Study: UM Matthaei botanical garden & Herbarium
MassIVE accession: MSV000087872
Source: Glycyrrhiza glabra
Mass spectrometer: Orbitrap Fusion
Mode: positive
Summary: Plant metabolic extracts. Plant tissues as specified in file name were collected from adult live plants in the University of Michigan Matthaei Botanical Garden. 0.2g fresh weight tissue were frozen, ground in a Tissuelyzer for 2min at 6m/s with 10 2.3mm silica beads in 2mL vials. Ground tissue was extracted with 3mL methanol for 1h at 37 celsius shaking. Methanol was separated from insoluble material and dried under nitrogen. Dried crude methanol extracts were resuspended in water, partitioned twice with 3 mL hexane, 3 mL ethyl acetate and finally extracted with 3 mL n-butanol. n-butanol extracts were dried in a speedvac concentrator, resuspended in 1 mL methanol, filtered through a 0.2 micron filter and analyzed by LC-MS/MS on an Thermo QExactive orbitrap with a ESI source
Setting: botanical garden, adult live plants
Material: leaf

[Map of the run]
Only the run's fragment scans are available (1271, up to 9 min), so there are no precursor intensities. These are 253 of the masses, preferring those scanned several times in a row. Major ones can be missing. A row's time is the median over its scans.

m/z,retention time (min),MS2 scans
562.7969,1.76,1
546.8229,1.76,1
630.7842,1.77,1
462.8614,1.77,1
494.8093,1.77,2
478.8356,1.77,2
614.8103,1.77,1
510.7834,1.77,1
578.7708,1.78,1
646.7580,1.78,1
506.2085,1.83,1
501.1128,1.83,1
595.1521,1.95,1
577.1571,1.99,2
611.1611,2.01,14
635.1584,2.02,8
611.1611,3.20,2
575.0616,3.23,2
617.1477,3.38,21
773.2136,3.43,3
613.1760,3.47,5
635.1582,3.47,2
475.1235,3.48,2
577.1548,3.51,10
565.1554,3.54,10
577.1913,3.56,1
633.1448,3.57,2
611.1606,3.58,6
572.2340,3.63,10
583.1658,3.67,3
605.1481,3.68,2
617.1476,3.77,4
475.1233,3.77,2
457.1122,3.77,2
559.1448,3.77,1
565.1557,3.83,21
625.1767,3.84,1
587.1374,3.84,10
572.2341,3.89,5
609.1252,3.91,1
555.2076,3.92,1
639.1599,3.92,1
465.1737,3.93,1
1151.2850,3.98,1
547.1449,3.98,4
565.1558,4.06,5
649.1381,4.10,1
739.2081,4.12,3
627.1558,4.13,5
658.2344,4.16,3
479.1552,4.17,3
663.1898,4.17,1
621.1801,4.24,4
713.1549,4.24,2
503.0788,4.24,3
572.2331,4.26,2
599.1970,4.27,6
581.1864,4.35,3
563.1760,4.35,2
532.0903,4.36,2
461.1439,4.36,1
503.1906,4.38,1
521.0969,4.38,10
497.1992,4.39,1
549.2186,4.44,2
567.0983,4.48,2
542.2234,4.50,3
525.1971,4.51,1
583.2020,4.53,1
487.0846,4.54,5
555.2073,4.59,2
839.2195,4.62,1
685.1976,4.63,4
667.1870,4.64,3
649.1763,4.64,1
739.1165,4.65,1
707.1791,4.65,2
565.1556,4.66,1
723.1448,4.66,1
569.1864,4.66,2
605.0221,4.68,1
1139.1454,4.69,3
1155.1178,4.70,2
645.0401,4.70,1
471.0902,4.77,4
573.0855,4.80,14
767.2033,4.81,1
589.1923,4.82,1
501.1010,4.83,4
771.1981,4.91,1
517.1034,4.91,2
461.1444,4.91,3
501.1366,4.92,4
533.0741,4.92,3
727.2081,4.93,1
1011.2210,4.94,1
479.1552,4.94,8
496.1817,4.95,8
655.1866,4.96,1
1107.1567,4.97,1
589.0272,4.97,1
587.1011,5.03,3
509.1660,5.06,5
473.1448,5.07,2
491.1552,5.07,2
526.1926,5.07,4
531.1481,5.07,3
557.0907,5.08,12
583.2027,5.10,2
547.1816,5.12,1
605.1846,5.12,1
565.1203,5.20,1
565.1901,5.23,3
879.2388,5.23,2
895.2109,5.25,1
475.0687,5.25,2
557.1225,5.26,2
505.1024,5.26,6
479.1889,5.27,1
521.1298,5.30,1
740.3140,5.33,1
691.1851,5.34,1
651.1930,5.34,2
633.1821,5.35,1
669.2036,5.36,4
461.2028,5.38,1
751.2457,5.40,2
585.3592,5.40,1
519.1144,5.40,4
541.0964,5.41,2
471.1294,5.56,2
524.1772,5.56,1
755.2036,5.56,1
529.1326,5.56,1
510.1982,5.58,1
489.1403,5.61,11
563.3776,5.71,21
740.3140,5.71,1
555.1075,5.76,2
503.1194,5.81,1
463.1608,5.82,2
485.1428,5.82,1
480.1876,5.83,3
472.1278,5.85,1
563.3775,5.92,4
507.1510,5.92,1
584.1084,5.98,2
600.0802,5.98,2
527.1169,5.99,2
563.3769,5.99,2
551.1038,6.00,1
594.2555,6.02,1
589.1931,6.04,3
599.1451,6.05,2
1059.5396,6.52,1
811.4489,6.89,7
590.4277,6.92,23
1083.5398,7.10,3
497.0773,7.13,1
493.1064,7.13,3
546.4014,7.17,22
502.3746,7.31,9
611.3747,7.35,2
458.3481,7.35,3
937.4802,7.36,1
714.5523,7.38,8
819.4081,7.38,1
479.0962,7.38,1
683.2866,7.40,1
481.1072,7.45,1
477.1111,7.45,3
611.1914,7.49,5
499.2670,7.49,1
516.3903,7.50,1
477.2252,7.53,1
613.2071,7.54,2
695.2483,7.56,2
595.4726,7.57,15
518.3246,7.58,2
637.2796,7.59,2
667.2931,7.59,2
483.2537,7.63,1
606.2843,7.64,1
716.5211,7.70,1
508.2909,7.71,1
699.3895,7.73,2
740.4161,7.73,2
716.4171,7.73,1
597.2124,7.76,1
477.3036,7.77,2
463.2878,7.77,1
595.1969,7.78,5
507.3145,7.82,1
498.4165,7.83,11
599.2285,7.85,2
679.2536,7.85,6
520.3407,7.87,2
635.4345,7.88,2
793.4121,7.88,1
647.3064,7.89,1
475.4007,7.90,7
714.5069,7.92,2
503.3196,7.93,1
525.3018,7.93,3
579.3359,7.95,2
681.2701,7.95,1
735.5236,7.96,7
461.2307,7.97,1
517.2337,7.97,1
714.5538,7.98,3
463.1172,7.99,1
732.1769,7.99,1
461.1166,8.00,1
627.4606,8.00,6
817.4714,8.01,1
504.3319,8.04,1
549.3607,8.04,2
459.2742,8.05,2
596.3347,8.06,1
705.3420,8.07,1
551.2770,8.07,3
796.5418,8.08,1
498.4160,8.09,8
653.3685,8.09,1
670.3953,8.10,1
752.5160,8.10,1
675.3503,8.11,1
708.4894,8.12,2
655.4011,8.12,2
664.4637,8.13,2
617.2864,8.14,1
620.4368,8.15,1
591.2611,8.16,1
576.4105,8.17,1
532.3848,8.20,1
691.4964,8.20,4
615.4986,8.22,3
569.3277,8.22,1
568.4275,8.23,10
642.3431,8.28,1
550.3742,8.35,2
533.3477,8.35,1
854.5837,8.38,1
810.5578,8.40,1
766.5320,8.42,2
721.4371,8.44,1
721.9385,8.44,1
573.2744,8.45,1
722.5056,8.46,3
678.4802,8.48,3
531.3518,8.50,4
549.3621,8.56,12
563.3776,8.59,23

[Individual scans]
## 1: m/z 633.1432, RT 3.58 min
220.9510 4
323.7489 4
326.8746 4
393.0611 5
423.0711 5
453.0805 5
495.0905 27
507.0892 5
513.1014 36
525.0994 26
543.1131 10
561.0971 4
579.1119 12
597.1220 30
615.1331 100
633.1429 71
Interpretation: [M+Na]+ of C27H30O16: Luteolin 6-C-glucoside 8-C-arabinoside, O=c1cc(-c2ccc(O)c(O)c2)oc2c(C3OC(CO)C(O)C(O)C3O)c(O)c(C3OC(CO)C(O)C(O)C3O)c(O)c12, or an isomer much like it. (p = 0.91). Class: Flavonoids.
Assigned peaks:
- 423.0711 C20H16NaO9+
- 453.0805 C21H18NaO10+
- 525.0994 C24H22NaO12+
- 615.1331 C27H28NaO15+
- 633.1429 C27H30NaO16+ precursor
Candidates for C27H30O16 [M+Na]+, with the chance of each:
- Luteolin 6-C-glucoside 8-C-arabinoside, O=c1cc(-c2ccc(O)c(O)c2)oc2c(C3OC(CO)C(O)C(O)C3O)c(O)c(C3OC(CO)C(O)C(O)C3O)c(O)c12 (29%)
- not listed (71%)

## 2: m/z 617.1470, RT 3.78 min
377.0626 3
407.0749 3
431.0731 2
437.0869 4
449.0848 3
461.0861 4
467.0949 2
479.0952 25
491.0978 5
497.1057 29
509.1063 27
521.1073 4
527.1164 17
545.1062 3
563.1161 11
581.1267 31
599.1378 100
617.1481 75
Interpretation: Likely Vicenin 2, O=c1cc(-c2ccc(O)cc2)oc2c(C3OC(CO)C(O)C(O)C3O)c(O)c(C3OC(CO)C(O)C(O)C3O)c(O)c12 (C27H30O15, [M+Na]+). (p = 0.83).
Assigned peaks:
- 437.0869 C21H18NaO9+
- 461.0861 C25H17O9+
- 479.0952 C23H20NaO10+
- 599.1378 C27H28NaO14+
- 617.1481 C27H30NaO15+ precursor
Candidates for C27H30O15 [M+Na]+, with the chance of each:
- Vicenin 2, O=c1cc(-c2ccc(O)cc2)oc2c(C3OC(CO)C(O)C(O)C3O)c(O)c(C3OC(CO)C(O)C(O)C3O)c(O)c12 (83%)
- O=c1c(-c2ccc(O)cc2)coc2c(C3OC(CO)C(O)C(O)C3O)c(O)c(C3OC(CO)C(O)C(O)C3O)c(O)c12 (4%)
- not listed (13%)

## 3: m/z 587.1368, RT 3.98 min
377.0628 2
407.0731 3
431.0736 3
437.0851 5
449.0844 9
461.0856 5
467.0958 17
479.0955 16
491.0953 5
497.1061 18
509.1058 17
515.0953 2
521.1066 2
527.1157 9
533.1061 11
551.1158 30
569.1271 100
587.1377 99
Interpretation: Formula C26H28O14, ion [M+Na]+. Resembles Schaftoside (O1C(CO)C(O)C(O)C(O)C1c1c(O)c(C2OCC(O)C(O)C2O)c2oc(-c3ccc(O)cc3)cc(=O)c2c1O) but not peak for peak; possibly an isomer. Could also be Isoschaftoside (O=c1cc(-c2ccc(O)cc2)oc2c(C3OC(CO)C(O)C(O)C3O)c(O)c(C3OCC(O)C(O)C3O)c(O)c12).
Assigned peaks:
- 377.0628 C19H14NaO7+
- 407.0731 C20H16NaO8+
- 449.0844 C22H18NaO9+
- 527.1157 C24H24NaO12+
- 569.1271 C26H26NaO13+
- 587.1377 C26H28NaO14+ precursor

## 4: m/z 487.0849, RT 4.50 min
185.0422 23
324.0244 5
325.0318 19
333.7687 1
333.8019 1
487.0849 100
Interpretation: [M+Na]+ of C21H20O12; a weak lead is Hyperoside, O=c1c(OC2OC(CO)C(O)C(O)C2O)c(-c2ccc(O)c(O)c2)oc2cc(O)cc(O)c12 or something close to it. (p = 0.65). Class: Flavonoids.
Assigned peaks:
- 185.0422 C6H10NaO5+
- 324.0244 C15H9NaO7+•
- 325.0318 C15H10NaO7+
- 487.0849 C21H20NaO12+ precursor

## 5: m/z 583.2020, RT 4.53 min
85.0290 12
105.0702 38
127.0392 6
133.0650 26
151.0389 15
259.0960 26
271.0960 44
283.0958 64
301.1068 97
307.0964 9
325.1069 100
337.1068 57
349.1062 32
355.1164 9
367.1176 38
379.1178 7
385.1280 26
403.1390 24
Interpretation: [M+H]+ of C27H34O14; a weak lead is O=C(CCc1ccccc1)c1c(OC2OC(CO)C(O)C(O)C2O)cc(O)c(C2OC(CO)C(O)C(O)C2O)c1O or something close to it. (p = 0.52). Class: Flavonoids.
Assigned peaks:
- 85.0290 C4H5O2+
- 105.0702 C8H9+
- 127.0392 C6H7O3+
- 133.0650 C9H9O+
- 151.0389 C8H7O3+
- 259.0960 C15H15O4+
- 271.0960 C16H15O4+
- 283.0958 C17H15O4+
- 301.1068 C17H17O5+
- 307.0964 C19H15O4+
- 325.1069 C19H17O5+
- 355.1164 C20H19O6+
- 385.1280 C21H21O7+
- 403.1390 C21H23O8+
Candidates for C27H34O14 [M+H]+, with the chance of each:
- O=C(CCc1ccccc1)c1c(OC2OC(CO)C(O)C(O)C2O)cc(O)c(C2OC(CO)C(O)C(O)C2O)c1O (15%)
- O=C(CCc1ccccc1)c1c(O)cc(OC2OC(CO)C(O)C(O)C2O)c(C2OC(CO)C(O)C(O)C2O)c1O (in silico) (4%)
- not listed (81%)

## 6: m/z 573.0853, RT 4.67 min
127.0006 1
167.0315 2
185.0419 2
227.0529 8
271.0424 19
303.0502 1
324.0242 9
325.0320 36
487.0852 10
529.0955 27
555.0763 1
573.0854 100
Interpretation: [M+Na]+ of C24H22O15. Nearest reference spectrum Quercetin 3-O-malonylglucoside, O=C(O)CC(=O)OCC1OC(Oc2c(-c3ccc(O)c(O)c3)oc3cc(O)cc(O)c3c2=O)C(O)C(O)C1O; the fit is partial, so an isomer is as likely.
Assigned peaks:
- 127.0006 C3H4NaO4+
- 167.0315 C6H8NaO4+
- 185.0419 C6H10NaO5+
- 227.0529 C8H12NaO6+
- 271.0424 C9H12NaO8+
- 303.0502 C15H11O7+
- 324.0242 C15H9NaO7+•
- 325.0320 C15H10NaO7+
- 487.0852 C21H20NaO12+
- 529.0955 C23H22NaO13+
- 555.0763 C24H20NaO14+
- 573.0854 C24H22NaO15+ precursor

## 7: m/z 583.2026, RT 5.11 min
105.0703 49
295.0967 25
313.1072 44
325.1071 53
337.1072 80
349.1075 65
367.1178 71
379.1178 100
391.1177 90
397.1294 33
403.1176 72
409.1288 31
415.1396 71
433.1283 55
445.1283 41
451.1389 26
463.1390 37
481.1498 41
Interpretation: Likely O=C(CCc1ccccc1)c1c(O)c(C2OC(CO)C(O)C(O)C2O)c(O)c(C2OC(CO)C(O)C(O)C2O)c1O (C27H34O14, [M+H]+). (p = 0.76). Class: Linear 1,3-diarylpropanoids.
Assigned peaks:
- 105.0703 C8H9+ (*CCc1ccccc1)
- 295.0967 C18H15O4+
- 313.1072 C18H17O5+
- 325.1071 C19H17O5+
- 403.1176 C24H19O6+
- 415.1396 C22H23O8+
- 433.1283 C25H21O7+
- 451.1389 C25H23O8+
- 463.1390 C26H23O8+
- 481.1498 C26H25O9+
Candidates for C27H34O14 [M+H]+, with the chance of each:
- O=C(CCc1ccccc1)c1c(O)c(C2OC(CO)C(O)C(O)C2O)c(O)c(C2OC(CO)C(O)C(O)C2O)c1O (76%)
- not listed (24%)

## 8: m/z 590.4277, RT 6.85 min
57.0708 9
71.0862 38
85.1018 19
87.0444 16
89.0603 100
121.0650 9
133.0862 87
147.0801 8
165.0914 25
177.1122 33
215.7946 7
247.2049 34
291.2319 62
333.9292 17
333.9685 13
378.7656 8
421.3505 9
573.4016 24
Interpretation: [M+NH4]+ of C31H56O9; a weak lead is CCCCCCCCCc1ccc(OCCOCCOCCOCCOCCOCCOCCOCCO)cc1 or something close to it. (p = 0.53). Class: Phenol ethers.
Assigned peaks:
- 57.0708 C4H9+
- 71.0862 C5H11+
- 85.1018 C6H13+
- 87.0444 C4H7O2+
- 121.0650 C8H9O+
- 147.0801 C10H11O+
- 165.0914 C10H13O2+
- 247.2049 C17H27O+
- 291.2319 C19H31O2+
- 573.4016 C31H57O9+
Candidates for C31H56O9 [M+NH4]+, with the chance of each:
- CCCCCCCCCc1ccc(OCCOCCOCCOCCOCCOCCOCCOCCO)cc1 (42%)
- CCCCCCC(C)(C)c1ccc(OCCOCCOCCOCCOCCOCCOCCOCCO)cc1 (7%)
- CCC(C)CCC(CC)c1ccc(OCCOCCOCCOCCOCCOCCOCCOCCO)cc1 (3%)
- not listed (48%)

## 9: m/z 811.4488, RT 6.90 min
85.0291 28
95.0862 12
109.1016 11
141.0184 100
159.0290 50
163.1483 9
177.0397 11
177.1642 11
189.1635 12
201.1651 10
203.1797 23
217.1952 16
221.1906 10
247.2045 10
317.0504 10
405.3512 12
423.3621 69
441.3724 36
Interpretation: Likely CC1(C)CC(O)C2(C)CCC3(C)C(=CCC4C5(C)CCC(OC6OC(C(=O)O)C(O)C(O)C6OC6OC(C(=O)O)C(O)C(O)C6O)C(C)(CO)C5CCC43C)C2C1 or a close isomer (C42H66O15, [M+H]+). (p = 0.83).
Assigned peaks:
- 85.0291 C4H5O2+
- 95.0862 C7H11+
- 109.1016 C8H13+
- 141.0184 C6H5O4+
- 159.0290 C6H7O5+
- 163.1483 C12H19+
- 177.0397 C6H9O6+
- 177.1642 C13H21+
- 189.1635 C14H21+
- 203.1797 C15H23+
- 217.1952 C16H25+
- 221.1906 C15H25O+
- 317.0504 C12H13O10+
- 405.3512 C30H45+
- 423.3621 C30H47O+
- 441.3724 C30H49O2+

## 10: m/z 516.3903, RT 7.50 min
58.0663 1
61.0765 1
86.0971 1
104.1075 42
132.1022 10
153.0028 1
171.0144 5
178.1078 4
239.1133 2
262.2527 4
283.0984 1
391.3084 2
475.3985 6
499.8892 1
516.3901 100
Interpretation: [M+H]+ of C28H53NO7; a weak lead is LDGCC 18:1, CCCCCCCCC=CCCCCCCCC(=O)OCC(O)COC(OCC[N+](C)(C)C)C(=O)[O-] or something close to it. A better scan would help confirm this. (p = 0.58).
Assigned peaks:
- 104.1075 C5H14NO+
- 132.1022 C6H14NO2+
- 178.1078 C7H16NO4+
- 239.1133 C9H19O7+
- 262.2527 C18H32N+
- 516.3901 C28H54NO7+ precursor

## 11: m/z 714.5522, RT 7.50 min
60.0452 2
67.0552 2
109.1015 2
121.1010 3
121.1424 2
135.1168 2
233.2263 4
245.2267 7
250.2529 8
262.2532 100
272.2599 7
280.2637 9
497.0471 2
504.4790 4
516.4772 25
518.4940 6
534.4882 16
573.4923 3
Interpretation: Tentatively the lipid HexCer 34:2;O3 (C40H75NO9, [M+H]+). (p = 0.62).
Assigned peaks:
- 233.2263 C17H29+
- 245.2267 C18H29+
- 250.2529 C17H32N+
- 262.2532 C18H32N+
- 272.2599 C16H34NO2+
- 280.2637 C18H34NO+
- 516.4772 C34H62NO2+
- 518.4940 C34H64NO2+
- 534.4882 C34H64NO3+

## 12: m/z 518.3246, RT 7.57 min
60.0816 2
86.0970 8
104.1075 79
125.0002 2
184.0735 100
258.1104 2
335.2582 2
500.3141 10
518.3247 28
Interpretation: lysophosphatidylcholine; LPC 18:3; C26H48NO7P; [M+H]+.
Assigned peaks:
- 86.0970 C5H12N+
- 104.1075 C5H14NO+
- 184.0735 C5H15NO4P+
- 500.3141 C26H47NO6P+
- 518.3247 C26H49NO7P+ precursor

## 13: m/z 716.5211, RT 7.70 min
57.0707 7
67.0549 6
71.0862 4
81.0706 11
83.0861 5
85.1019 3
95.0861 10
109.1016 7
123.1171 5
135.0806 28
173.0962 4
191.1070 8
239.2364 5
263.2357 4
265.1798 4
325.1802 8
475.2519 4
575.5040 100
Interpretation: Fragments are those of a phosphatidylethanolamine. Mass fits PE 34:2, C39H74NO8P, as [M+H]+.
Assigned peaks:
- 57.0707 C4H9+
- 67.0549 C5H7+
- 81.0706 C6H9+
- 83.0861 C6H11+
- 95.0861 C7H11+
- 109.1016 C8H13+
- 123.1171 C9H15+
- 135.0806 C9H11O+
- 191.1070 C12H15O2+
- 239.2364 C16H31O+
- 265.1798 C16H25O3+
- 325.1802 C21H25O3+
- 575.5040 C37H67O4+

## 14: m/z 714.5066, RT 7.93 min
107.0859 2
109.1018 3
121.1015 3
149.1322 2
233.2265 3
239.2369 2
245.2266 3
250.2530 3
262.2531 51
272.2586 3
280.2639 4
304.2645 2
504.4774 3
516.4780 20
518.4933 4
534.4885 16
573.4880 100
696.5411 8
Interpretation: phosphatidylethanolamine; PE 34:3; C39H72NO8P; [M+H]+. Only the total of carbons and double bonds is known.
Assigned peaks:
- 262.2531 C18H32N+
- 516.4780 C34H62NO2+
- 518.4933 C34H64NO2+
- 534.4885 C34H64NO3+
- 573.4880 C37H65O4+

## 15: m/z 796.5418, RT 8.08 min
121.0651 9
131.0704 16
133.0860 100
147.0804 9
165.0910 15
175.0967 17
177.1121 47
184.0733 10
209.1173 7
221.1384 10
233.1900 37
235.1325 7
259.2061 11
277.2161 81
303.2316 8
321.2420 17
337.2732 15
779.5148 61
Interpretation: [M+NH4]+ of C40H74O14; best candidate, uncertain: Triton X-100.13, CC(C)(C)CC(C)(C)c1ccc(OCCOCCOCCOCCOCCOCCOCCOCCOCCOCCOCCOCCOCCO)cc1. (p = 0.64).
Assigned peaks:
- 121.0651 C8H9O+
- 131.0704 C6H11O3+
- 133.0860 C6H13O3+
- 147.0804 C10H11O+
- 165.0910 C10H13O2+
- 175.0967 C8H15O4+
- 177.1121 C8H17O4+
- 209.1173 C12H17O3+
- 221.1384 C10H21O5+
- 233.1900 C16H25O+
- 235.1325 C14H19O3+
- 259.2061 C18H27O+
- 277.2161 C18H29O2+
- 303.2316 C20H31O2+
- 321.2420 C20H33O3+
- 337.2732 C21H37O3+
- 779.5148 C40H75O14+
Candidates for C40H74O14 [M+NH4]+, with the chance of each:
- Triton X-100.13, CC(C)(C)CC(C)(C)c1ccc(OCCOCCOCCOCCOCCOCCOCCOCCOCCOCCOCCOCCOCCO)cc1 (64%)
- not listed (36%)

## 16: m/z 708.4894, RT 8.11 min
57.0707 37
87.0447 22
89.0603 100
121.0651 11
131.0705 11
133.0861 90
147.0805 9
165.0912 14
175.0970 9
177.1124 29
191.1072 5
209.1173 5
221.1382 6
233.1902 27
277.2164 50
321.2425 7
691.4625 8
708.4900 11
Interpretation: [M+NH4]+ of C36H66O12; best candidate, uncertain: Octoxynol-11, CC(C)(C)CC(C)(C)c1ccc(OCCOCCOCCOCCOCCOCCOCCOCCOCCOCCOCCO)cc1. (p = 0.65).
Assigned peaks:
- 57.0707 C4H9+
- 87.0447 C4H7O2+
- 89.0603 C4H9O2+
- 121.0651 C8H9O+
- 131.0705 C6H11O3+
- 133.0861 C6H13O3+
- 147.0805 C10H11O+
- 165.0912 C10H13O2+
- 175.0970 C8H15O4+
- 177.1124 C8H17O4+
- 191.1072 C12H15O2+
- 209.1173 C12H17O3+
- 221.1382 C10H21O5+
- 233.1902 C16H25O+
- 277.2164 C18H29O2+
- 321.2425 C20H33O3+
- 691.4625 C36H67O12+
- 708.4900 C36H70NO12+ precursor
Candidates for C36H66O12 [M+NH4]+, with the chance of each:
- Octoxynol-11, CC(C)(C)CC(C)(C)c1ccc(OCCOCCOCCOCCOCCOCCOCCOCCOCCOCCOCCO)cc1 (65%)
- CCCCCCCCc1ccc(OCCOCCOCCOCCOCCOCCOCCOCCOCCOCCOCCO)cc1 (3%)
- not listed (32%)

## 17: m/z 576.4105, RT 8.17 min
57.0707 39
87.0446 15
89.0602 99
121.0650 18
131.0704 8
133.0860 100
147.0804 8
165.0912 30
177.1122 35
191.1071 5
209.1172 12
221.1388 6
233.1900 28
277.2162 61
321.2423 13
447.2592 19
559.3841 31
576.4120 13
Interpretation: [M+NH4]+ of C30H54O9; best candidate, uncertain: Anapoe-X-114, CC(C)(C)CC(C)(C)c1ccc(OCCOCCOCCOCCOCCOCCOCCOCCO)cc1. (p = 0.54).
Assigned peaks:
- 57.0707 C4H9+
- 87.0446 C4H7O2+
- 89.0602 C4H9O2+
- 121.0650 C8H9O+
- 131.0704 C6H11O3+
- 133.0860 C6H13O3+
- 147.0804 C10H11O+
- 165.0912 C10H13O2+
- 177.1122 C8H17O4+
- 191.1071 C12H15O2+
- 209.1172 C12H17O3+
- 221.1388 C10H21O5+
- 233.1900 C16H25O+
- 277.2162 C18H29O2+
- 447.2592 C22H39O9+
- 559.3841 C30H55O9+
- 576.4120 C30H58NO9+ precursor
Candidates for C30H54O9 [M+NH4]+, with the chance of each:
- Anapoe-X-114, CC(C)(C)CC(C)(C)c1ccc(OCCOCCOCCOCCOCCOCCOCCOCCO)cc1 (54%)
- CCCCCCCCc1ccc(OCCOCCOCCOCCOCCOCCOCCOCCO)cc1 (11%)
- not listed (35%)

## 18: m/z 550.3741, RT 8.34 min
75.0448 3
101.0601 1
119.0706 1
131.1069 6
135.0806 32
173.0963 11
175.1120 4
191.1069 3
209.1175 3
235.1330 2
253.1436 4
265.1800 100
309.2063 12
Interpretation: [M+NH4]+ of C31H48O7; best candidate, uncertain: CCCCOCCOCC(O)COc1ccc(C(C)(C)c2ccc(OCC(O)COCCCC)cc2)cc1. (p = 0.65).
Assigned peaks:
- 131.1069 C7H15O2+
- 135.0806 C9H11O+
- 173.0963 C12H13O+
- 253.1436 C14H21O4+
- 265.1800 C16H25O3+
- 309.2063 C18H29O4+
Candidates for C31H48O7 [M+NH4]+, with the chance of each:
- CCCCOCCOCC(O)COc1ccc(C(C)(C)c2ccc(OCC(O)COCCCC)cc2)cc1 (65%)
- CC(C)COCCOCC(O)COc1ccc(C(C)(C)c2ccc(OCC(O)COCC(C)C)cc2)cc1 (in silico) (3%)
- not listed (32%)

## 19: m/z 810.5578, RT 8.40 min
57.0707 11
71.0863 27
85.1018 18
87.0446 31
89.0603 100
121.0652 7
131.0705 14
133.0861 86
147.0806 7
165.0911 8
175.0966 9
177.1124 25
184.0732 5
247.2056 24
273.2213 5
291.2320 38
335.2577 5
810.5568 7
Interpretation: [M+NH4]+ of C41H76O14; a weak lead is CCCCCCCCCc1ccc(OCCOCCOCCOCCOCCOCCOCCOCCOCCOCCOCCOCCOCCO)cc1 or something close to it. (p = 0.52).
Assigned peaks:
- 57.0707 C4H9+
- 71.0863 C5H11+
- 85.1018 C6H13+
- 87.0446 C4H7O2+
- 89.0603 C4H9O2+
- 121.0652 C8H9O+
- 131.0705 C6H11O3+
- 133.0861 C6H13O3+
- 147.0806 C10H11O+
- 165.0911 C10H13O2+
- 175.0966 C8H15O4+
- 177.1124 C8H17O4+
- 247.2056 C17H27O+
- 273.2213 C19H29O+
- 291.2320 C19H31O2+
- 335.2577 C21H35O3+
- 810.5568 C41H80NO14+ precursor
Candidates for C41H76O14 [M+NH4]+, with the chance of each:
- CCCCCCCCCc1ccc(OCCOCCOCCOCCOCCOCCOCCOCCOCCOCCOCCOCCOCCO)cc1 (23%)
- CCCCCCC(C)(C)c1ccc(OCCOCCOCCOCCOCCOCCOCCOCCOCCOCCOCCOCCOCCO)cc1 (5%)
- CCC(C)CCC(CC)c1ccc(OCCOCCOCCOCCOCCOCCOCCOCCOCCOCCOCCOCCOCCO)cc1 (5%)
- CCCCCC(C)(CC)c1ccc(OCCOCCOCCOCCOCCOCCOCCOCCOCCOCCOCCOCCOCCO)cc1 (3%)
- not listed (64%)

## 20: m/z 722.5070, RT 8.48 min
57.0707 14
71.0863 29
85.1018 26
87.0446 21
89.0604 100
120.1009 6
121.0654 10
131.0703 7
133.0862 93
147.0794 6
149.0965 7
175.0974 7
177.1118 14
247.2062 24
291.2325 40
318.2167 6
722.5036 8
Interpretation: [M+NH4]+ of C37H68O12; a weak lead is CCCCCCCCCc1ccc(OCCOCCOCCOCCOCCOCCOCCOCCOCCOCCOCCO)cc1 or something close to it. (p = 0.53). Class: Phenol ethers.
Assigned peaks:
- 57.0707 C4H9+
- 71.0863 C5H11+
- 85.1018 C6H13+
- 87.0446 C4H7O2+
- 89.0604 C4H9O2+
- 121.0654 C8H9O+
- 131.0703 C6H11O3+
- 133.0862 C6H13O3+
- 149.0965 C10H13O+
- 175.0974 C8H15O4+
- 177.1118 C8H17O4+
- 247.2062 C17H27O+
- 291.2325 C19H31O2+
- 722.5036 C37H72NO12+ precursor
Candidates for C37H68O12 [M+NH4]+, with the chance of each:
- CCCCCCCCCc1ccc(OCCOCCOCCOCCOCCOCCOCCOCCOCCOCCOCCO)cc1 (37%)
- CCCCCCC(C)(C)c1ccc(OCCOCCOCCOCCOCCOCCOCCOCCOCCOCCOCCO)cc1 (11%)
- CCC(C)CCC(CC)c1ccc(OCCOCCOCCOCCOCCOCCOCCOCCOCCOCCOCCO)cc1 (6%)
- not listed (46%)

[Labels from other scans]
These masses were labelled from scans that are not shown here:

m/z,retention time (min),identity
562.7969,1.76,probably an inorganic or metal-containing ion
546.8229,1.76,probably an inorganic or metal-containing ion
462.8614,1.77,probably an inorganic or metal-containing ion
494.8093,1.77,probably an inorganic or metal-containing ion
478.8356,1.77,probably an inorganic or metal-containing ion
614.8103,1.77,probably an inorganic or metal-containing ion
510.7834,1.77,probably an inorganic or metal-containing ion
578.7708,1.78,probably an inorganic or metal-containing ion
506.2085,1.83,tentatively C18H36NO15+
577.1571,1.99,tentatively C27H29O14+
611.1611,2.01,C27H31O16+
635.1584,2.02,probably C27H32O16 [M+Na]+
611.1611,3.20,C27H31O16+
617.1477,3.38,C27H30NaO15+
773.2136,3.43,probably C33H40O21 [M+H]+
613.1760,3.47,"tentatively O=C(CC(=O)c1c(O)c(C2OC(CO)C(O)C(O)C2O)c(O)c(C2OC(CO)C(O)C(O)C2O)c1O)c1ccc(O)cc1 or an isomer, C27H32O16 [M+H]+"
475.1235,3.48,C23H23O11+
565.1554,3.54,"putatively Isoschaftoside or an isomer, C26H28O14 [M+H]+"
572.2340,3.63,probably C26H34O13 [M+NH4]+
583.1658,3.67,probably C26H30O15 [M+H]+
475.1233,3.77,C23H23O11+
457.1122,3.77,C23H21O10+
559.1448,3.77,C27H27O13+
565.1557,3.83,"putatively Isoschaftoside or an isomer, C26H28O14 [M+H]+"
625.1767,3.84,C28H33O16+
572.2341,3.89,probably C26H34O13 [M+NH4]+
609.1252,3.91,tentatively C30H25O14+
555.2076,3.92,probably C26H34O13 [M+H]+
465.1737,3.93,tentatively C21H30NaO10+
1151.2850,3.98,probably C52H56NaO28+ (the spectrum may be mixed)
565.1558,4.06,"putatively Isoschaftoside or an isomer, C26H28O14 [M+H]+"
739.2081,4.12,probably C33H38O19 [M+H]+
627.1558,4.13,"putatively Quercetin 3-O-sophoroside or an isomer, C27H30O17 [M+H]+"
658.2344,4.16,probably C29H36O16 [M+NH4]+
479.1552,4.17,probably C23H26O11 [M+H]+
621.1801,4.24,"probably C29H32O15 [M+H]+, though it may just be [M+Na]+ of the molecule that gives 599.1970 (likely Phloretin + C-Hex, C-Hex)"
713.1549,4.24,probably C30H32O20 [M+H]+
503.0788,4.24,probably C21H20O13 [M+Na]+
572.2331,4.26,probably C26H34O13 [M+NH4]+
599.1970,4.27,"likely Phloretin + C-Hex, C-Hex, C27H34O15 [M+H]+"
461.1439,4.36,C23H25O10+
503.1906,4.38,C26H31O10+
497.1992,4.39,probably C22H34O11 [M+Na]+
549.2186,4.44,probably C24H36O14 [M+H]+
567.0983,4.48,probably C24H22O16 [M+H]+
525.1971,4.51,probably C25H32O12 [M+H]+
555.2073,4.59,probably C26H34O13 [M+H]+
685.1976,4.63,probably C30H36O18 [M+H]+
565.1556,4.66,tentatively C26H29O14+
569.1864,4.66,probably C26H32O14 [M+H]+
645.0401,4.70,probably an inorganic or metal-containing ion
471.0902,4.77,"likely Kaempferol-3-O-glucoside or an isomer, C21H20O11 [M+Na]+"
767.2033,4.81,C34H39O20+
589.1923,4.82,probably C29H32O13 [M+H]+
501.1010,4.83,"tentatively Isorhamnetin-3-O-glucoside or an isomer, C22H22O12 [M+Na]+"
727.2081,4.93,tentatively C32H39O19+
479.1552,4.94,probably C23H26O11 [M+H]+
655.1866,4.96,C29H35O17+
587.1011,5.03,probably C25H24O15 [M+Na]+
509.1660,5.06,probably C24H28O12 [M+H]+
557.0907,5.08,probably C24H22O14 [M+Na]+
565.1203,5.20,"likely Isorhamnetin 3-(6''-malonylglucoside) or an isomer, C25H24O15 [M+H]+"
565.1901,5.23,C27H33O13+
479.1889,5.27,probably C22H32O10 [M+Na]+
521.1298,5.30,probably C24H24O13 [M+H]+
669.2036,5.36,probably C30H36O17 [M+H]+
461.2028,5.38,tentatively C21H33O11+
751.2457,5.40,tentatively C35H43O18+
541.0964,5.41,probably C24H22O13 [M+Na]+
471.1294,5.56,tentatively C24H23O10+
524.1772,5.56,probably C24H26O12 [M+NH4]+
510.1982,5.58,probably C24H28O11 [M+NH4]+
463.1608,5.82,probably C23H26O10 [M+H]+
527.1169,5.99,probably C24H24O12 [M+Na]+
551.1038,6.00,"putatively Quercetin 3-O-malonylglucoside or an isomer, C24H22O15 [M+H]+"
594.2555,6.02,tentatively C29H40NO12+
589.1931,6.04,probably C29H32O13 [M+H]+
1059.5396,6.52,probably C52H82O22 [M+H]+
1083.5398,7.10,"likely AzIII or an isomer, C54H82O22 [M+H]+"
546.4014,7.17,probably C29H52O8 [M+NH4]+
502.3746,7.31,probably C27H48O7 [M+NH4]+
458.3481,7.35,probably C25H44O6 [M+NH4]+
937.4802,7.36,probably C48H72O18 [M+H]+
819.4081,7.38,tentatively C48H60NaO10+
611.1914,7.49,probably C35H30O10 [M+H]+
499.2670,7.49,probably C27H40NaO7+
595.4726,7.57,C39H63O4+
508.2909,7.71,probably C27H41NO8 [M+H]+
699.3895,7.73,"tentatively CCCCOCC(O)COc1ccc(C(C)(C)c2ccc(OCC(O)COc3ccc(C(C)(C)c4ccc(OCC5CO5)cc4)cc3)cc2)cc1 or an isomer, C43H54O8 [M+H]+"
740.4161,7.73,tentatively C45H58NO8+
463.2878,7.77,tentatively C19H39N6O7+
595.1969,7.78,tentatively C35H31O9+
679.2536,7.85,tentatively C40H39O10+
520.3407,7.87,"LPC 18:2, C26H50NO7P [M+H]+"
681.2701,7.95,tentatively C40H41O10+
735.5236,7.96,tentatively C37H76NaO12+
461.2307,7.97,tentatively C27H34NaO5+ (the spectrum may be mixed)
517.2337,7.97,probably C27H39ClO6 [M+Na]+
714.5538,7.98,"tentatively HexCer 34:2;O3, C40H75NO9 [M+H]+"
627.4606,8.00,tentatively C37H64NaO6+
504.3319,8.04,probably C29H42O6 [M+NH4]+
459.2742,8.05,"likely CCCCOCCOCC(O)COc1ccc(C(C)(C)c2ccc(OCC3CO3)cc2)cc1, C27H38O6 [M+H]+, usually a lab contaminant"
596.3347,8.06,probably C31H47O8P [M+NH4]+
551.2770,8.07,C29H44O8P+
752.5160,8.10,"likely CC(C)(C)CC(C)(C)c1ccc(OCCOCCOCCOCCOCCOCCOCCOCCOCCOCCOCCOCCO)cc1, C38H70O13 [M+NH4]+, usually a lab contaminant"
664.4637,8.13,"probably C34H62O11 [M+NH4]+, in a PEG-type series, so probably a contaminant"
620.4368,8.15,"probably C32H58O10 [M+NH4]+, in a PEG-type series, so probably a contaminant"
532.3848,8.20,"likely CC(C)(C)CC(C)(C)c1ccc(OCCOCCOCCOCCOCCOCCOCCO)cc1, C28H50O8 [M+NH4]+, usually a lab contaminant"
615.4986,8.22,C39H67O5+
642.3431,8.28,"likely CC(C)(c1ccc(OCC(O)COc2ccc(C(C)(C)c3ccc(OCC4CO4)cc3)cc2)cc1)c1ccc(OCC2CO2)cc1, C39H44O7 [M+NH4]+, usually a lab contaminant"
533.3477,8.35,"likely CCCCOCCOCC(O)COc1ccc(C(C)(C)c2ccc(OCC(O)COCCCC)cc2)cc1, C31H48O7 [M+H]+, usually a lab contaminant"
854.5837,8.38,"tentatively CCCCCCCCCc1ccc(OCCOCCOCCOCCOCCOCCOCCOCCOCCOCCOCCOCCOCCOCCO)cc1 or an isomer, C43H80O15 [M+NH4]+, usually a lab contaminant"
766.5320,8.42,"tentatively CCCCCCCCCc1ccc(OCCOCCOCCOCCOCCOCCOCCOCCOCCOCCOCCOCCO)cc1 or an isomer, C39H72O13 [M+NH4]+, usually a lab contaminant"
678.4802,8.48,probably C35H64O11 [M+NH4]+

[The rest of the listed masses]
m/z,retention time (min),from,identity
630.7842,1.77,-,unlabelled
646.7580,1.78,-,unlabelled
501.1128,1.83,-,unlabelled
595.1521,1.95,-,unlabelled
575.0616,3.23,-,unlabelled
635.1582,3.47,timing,probably [M+Na]+ of the molecule that gives 613.1760 (C27H32O16)
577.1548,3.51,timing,probably [M+H-2H2O]+ of the molecule that gives 613.1760 (C27H32O16)
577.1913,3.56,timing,probably [M+Na]+ of the molecule that gives 572.2340 (C26H34O13)
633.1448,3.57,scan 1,"Luteolin 6-C-glucoside 8-C-arabinoside or an isomer, C27H30O16 [M+Na]+"
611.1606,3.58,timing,probably [M+H]+ of the molecule that gives 633.1448 (Luteolin 6-C-glucoside 8-C-arabinoside or an isomer)
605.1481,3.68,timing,probably [M+Na]+ of the molecule that gives 583.1658 (C26H30O15)
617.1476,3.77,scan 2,"likely Vicenin 2, C27H30O15 [M+Na]+"
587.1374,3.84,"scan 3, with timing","tentatively Schaftoside or an isomer, C26H28O14 [M+Na]+, though it may just be [M+Na]+ of the molecule that gives 565.1557 (putatively Isoschaftoside or an isomer)"
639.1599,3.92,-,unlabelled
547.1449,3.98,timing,probably [M+H-H2O]+ of the molecule that gives 565.1558 (putatively Isoschaftoside or an isomer)
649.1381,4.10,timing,probably [M+Na]+ of the molecule that gives 627.1558 (putatively Quercetin 3-O-sophoroside or an isomer)
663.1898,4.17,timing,probably [M+Na]+ of the molecule that gives 658.2344 (C29H36O16)
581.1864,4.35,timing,"probably [M+H-H2O]+ of the molecule that gives 599.1970 (likely Phloretin + C-Hex, C-Hex)"
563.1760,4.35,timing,"probably [M+H-2H2O]+ of the molecule that gives 599.1970 (likely Phloretin + C-Hex, C-Hex)"
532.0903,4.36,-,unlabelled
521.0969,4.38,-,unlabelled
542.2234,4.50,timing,probably [M+NH4]+ of the molecule that gives 525.1971 (C25H32O12)
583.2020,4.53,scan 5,"tentatively O=C(CCc1ccccc1)c1c(OC2OC(CO)C(O)C(O)C2O)cc(O)c(C2OC(CO)C(O)C(O)C2O)c1O or an isomer, C27H34O14 [M+H]+"
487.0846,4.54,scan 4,"tentatively Hyperoside or an isomer, C21H20O12 [M+Na]+"
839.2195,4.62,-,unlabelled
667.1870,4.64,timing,probably [M+H-H2O]+ of the molecule that gives 685.1976 (C30H36O18)
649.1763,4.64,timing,probably [M+H-2H2O]+ of the molecule that gives 685.1976 (C30H36O18)
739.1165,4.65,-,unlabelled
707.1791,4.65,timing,probably [M+Na]+ of the molecule that gives 685.1976 (C30H36O18)
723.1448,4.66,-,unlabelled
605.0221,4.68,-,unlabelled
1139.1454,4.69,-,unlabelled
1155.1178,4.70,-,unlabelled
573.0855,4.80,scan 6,"tentatively Quercetin 3-O-malonylglucoside or an isomer, C24H22O15 [M+Na]+"
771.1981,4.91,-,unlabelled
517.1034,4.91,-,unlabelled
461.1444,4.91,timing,probably [M+H-H2O]+ of the molecule that gives 479.1552 (C23H26O11)
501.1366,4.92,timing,probably [M+Na]+ of the molecule that gives 479.1552 (C23H26O11)
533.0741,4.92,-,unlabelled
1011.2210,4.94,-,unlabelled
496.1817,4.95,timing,probably [M+NH4]+ of the molecule that gives 479.1552 (C23H26O11)
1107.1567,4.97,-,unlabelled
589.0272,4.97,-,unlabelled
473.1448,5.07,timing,probably [M+H-2H2O]+ of the molecule that gives 509.1660 (C24H28O12)
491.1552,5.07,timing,probably [M+H-H2O]+ of the molecule that gives 509.1660 (C24H28O12)
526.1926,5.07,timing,probably [M+NH4]+ of the molecule that gives 509.1660 (C24H28O12)
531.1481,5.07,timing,probably [M+Na]+ of the molecule that gives 509.1660 (C24H28O12)
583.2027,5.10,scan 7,"likely O=C(CCc1ccccc1)c1c(O)c(C2OC(CO)C(O)C(O)C2O)c(O)c(C2OC(CO)C(O)C(O)C2O)c1O, C27H34O14 [M+H]+"
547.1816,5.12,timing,probably [M+H-2H2O]+ of the molecule that gives 583.2027 (C27H34O14)
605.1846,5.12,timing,probably [M+Na]+ of the molecule that gives 583.2027 (C27H34O14)
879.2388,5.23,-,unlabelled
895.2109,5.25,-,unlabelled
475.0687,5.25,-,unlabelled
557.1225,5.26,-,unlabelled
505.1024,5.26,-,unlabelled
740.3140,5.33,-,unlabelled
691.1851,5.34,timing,probably [M+Na]+ of the molecule that gives 669.2036 (C30H36O17)
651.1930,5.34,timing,probably [M+H-H2O]+ of the molecule that gives 669.2036 (C30H36O17)
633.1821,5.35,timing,probably [M+H-2H2O]+ of the molecule that gives 669.2036 (C30H36O17)
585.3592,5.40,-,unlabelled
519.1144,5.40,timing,probably [M+H]+ of the molecule that gives 541.0964 (C24H22O13)
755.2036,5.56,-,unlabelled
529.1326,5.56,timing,probably [M+Na]+ of the molecule that gives 524.1772 (C24H26O12)
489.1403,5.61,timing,probably [M+H-H2O]+ of the molecule that gives 524.1772 (C24H26O12)
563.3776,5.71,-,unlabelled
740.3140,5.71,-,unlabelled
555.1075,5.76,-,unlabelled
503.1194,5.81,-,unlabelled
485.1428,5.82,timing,probably [M+Na]+ of the molecule that gives 463.1608 (C23H26O10)
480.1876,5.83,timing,probably [M+NH4]+ of the molecule that gives 463.1608 (C23H26O10)
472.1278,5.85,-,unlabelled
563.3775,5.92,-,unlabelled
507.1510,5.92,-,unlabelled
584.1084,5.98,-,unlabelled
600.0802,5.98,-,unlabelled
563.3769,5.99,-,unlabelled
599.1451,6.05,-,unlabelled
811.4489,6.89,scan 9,"likely CC1(C)CC(O)C2(C)CCC3(C)C(=CCC4C5(C)CCC(OC6OC(C(=O)O)C(O)C(O)C6OC6OC(C(=O)O)C(O)C(O)C6O)C(C)(CO)C5CCC43C)C2C1 or an isomer, C42H66O15 [M+H]+"
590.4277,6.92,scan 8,"tentatively CCCCCCCCCc1ccc(OCCOCCOCCOCCOCCOCCOCCOCCO)cc1 or an isomer, C31H56O9 [M+NH4]+, usually a lab contaminant"
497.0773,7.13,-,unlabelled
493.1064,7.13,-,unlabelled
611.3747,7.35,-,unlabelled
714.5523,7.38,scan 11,"tentatively HexCer 34:2;O3, C40H75NO9 [M+H]+"
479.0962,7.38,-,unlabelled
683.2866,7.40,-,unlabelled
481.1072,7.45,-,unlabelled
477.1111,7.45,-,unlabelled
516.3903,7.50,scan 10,"tentatively LDGCC 18:1 or an isomer, C28H53NO7 [M+H]+"
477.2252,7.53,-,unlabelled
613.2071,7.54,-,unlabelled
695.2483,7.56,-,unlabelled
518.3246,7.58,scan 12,"LPC 18:3, C26H48NO7P [M+H]+"
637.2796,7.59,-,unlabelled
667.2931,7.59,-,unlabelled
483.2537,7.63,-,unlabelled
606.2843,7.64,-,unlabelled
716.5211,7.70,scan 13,"PE 34:2, C39H74NO8P [M+H]+"
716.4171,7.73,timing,probably [M+NH4]+ of the molecule that gives 699.3895 (C43H54O8)
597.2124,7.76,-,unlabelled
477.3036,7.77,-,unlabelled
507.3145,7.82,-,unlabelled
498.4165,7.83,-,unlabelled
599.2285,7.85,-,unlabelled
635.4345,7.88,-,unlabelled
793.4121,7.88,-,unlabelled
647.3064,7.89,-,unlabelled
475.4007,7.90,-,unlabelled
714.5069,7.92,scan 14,"PE 34:3, C39H72NO8P [M+H]+"
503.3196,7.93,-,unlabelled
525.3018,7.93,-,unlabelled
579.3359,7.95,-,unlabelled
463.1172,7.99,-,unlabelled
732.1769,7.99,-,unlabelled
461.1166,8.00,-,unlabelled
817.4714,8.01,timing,"probably [M+K]+ of the molecule that gives 796.5418 (tentatively Triton X-100.13), usually a lab contaminant"
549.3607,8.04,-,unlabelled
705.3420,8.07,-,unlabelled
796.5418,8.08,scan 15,"tentatively Triton X-100.13, C40H74O14 [M+NH4]+, usually a lab contaminant"
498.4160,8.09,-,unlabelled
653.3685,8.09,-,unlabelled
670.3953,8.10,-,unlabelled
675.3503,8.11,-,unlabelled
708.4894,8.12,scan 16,"tentatively Octoxynol-11, C36H66O12 [M+NH4]+, usually a lab contaminant"
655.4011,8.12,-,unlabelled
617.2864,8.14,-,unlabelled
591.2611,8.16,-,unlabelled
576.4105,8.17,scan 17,"tentatively Anapoe-X-114, C30H54O9 [M+NH4]+, usually a lab contaminant"
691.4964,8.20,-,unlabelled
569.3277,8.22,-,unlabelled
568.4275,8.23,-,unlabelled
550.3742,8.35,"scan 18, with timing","probably [M+NH4]+ of the molecule that gives 533.3477 (C31H48O7), usually a lab contaminant"
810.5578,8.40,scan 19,"tentatively CCCCCCCCCc1ccc(OCCOCCOCCOCCOCCOCCOCCOCCOCCOCCOCCOCCOCCO)cc1 or an isomer, C41H76O14 [M+NH4]+, usually a lab contaminant"
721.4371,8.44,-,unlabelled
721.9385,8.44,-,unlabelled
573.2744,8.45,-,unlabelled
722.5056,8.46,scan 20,"tentatively CCCCCCCCCc1ccc(OCCOCCOCCOCCOCCOCCOCCOCCOCCOCCOCCO)cc1 or an isomer, C37H68O12 [M+NH4]+, usually a lab contaminant"
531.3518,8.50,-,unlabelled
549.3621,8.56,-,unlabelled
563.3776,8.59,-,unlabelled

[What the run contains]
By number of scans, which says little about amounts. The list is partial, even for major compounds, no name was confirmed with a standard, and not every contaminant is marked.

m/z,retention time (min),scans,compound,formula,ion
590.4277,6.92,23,"tentatively CCCCCCCCCc1ccc(OCCOCCOCCOCCOCCOCCOCCOCCO)cc1 or an isomer, usually a lab contaminant",C31H56O9,[M+NH4]+
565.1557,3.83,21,putatively Isoschaftoside or an isomer,C26H28O14,[M+H]+
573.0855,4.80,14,tentatively Quercetin 3-O-malonylglucoside or an isomer,C24H22O15,[M+Na]+
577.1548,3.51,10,tentatively O=C(CC(=O)c1c(O)c(C2OC(CO)C(O)C(O)C2O)c(O)c(C2OC(CO)C(O)C(O)C2O)c1O)c1ccc(O)cc1 or an isomer,C27H32O16,probably [M+H-2H2O]+
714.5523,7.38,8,tentatively HexCer 34:2;O3,C40H75NO9,[M+H]+
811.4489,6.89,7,likely CC1(C)CC(O)C2(C)CCC3(C)C(=CCC4C5(C)CCC(OC6OC(C(=O)O)C(O)C(O)C6OC6OC(C(=O)O)C(O)C(O)C6O)C(C)(CO)C5CCC43C)C2C1 or an isomer,C42H66O15,[M+H]+
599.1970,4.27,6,"likely Phloretin + C-Hex, C-Hex",C27H34O15,[M+H]+
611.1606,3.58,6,Luteolin 6-C-glucoside 8-C-arabinoside or an isomer,C27H30O16,probably [M+H]+
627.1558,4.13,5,putatively Quercetin 3-O-sophoroside or an isomer,C27H30O17,[M+H]+
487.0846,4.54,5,tentatively Hyperoside or an isomer,C21H20O12,[M+Na]+
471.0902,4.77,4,likely Kaempferol-3-O-glucoside or an isomer,C21H20O11,[M+Na]+
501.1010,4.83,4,tentatively Isorhamnetin-3-O-glucoside or an isomer,C22H22O12,[M+Na]+
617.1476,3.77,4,likely Vicenin 2,C27H30O15,[M+Na]+
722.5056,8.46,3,"tentatively CCCCCCCCCc1ccc(OCCOCCOCCOCCOCCOCCOCCOCCOCCOCCOCCO)cc1 or an isomer, usually a lab contaminant",C37H68O12,[M+NH4]+
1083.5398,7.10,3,likely AzIII or an isomer,C54H82O22,[M+H]+
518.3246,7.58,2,LPC 18:3,C26H48NO7P,[M+H]+
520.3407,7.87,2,LPC 18:2,C26H50NO7P,[M+H]+
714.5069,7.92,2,PE 34:3,C39H72NO8P,[M+H]+
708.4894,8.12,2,"tentatively Octoxynol-11, usually a lab contaminant",C36H66O12,[M+NH4]+
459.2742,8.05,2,"likely CCCCOCCOCC(O)COc1ccc(C(C)(C)c2ccc(OCC3CO3)cc2)cc1, usually a lab contaminant",C27H38O6,[M+H]+
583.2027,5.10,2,likely O=C(CCc1ccccc1)c1c(O)c(C2OC(CO)C(O)C(O)C2O)c(O)c(C2OC(CO)C(O)C(O)C2O)c1O,C27H34O14,[M+H]+
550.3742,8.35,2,"likely CCCCOCCOCC(O)COc1ccc(C(C)(C)c2ccc(OCC(O)COCCCC)cc2)cc1, usually a lab contaminant",C31H48O7,probably [M+NH4]+
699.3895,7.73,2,tentatively CCCCOCC(O)COc1ccc(C(C)(C)c2ccc(OCC(O)COc3ccc(C(C)(C)c4ccc(OCC5CO5)cc4)cc3)cc2)cc1 or an isomer,C43H54O8,[M+H]+
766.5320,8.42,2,"tentatively CCCCCCCCCc1ccc(OCCOCCOCCOCCOCCOCCOCCOCCOCCOCCOCCOCCO)cc1 or an isomer, usually a lab contaminant",C39H72O13,[M+NH4]+
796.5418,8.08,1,"tentatively Triton X-100.13, usually a lab contaminant",C40H74O14,[M+NH4]+
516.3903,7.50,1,tentatively LDGCC 18:1 or an isomer,C28H53NO7,[M+H]+
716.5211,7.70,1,PE 34:2,C39H74NO8P,[M+H]+
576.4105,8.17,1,"tentatively Anapoe-X-114, usually a lab contaminant",C30H54O9,[M+NH4]+
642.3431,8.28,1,"likely CC(C)(c1ccc(OCC(O)COc2ccc(C(C)(C)c3ccc(OCC4CO4)cc3)cc2)cc1)c1ccc(OCC2CO2)cc1, usually a lab contaminant",C39H44O7,[M+NH4]+
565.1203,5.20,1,likely Isorhamnetin 3-(6''-malonylglucoside) or an isomer,C25H24O15,[M+H]+
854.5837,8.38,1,"tentatively CCCCCCCCCc1ccc(OCCOCCOCCOCCOCCOCCOCCOCCOCCOCCOCCOCCOCCOCCO)cc1 or an isomer, usually a lab contaminant",C43H80O15,[M+NH4]+
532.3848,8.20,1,"likely CC(C)(C)CC(C)(C)c1ccc(OCCOCCOCCOCCOCCOCCOCCO)cc1, usually a lab contaminant",C28H50O8,[M+NH4]+
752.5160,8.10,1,"likely CC(C)(C)CC(C)(C)c1ccc(OCCOCCOCCOCCOCCOCCOCCOCCOCCOCCOCCOCCO)cc1, usually a lab contaminant",C38H70O13,[M+NH4]+
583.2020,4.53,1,tentatively O=C(CCc1ccccc1)c1c(OC2OC(CO)C(O)C(O)C2O)cc(O)c(C2OC(CO)C(O)C(O)C2O)c1O or an isomer,C27H34O14,[M+H]+
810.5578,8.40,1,"tentatively CCCCCCCCCc1ccc(OCCOCCOCCOCCOCCOCCOCCOCCOCCOCCOCCOCCOCCO)cc1 or an isomer, usually a lab contaminant",C41H76O14,[M+NH4]+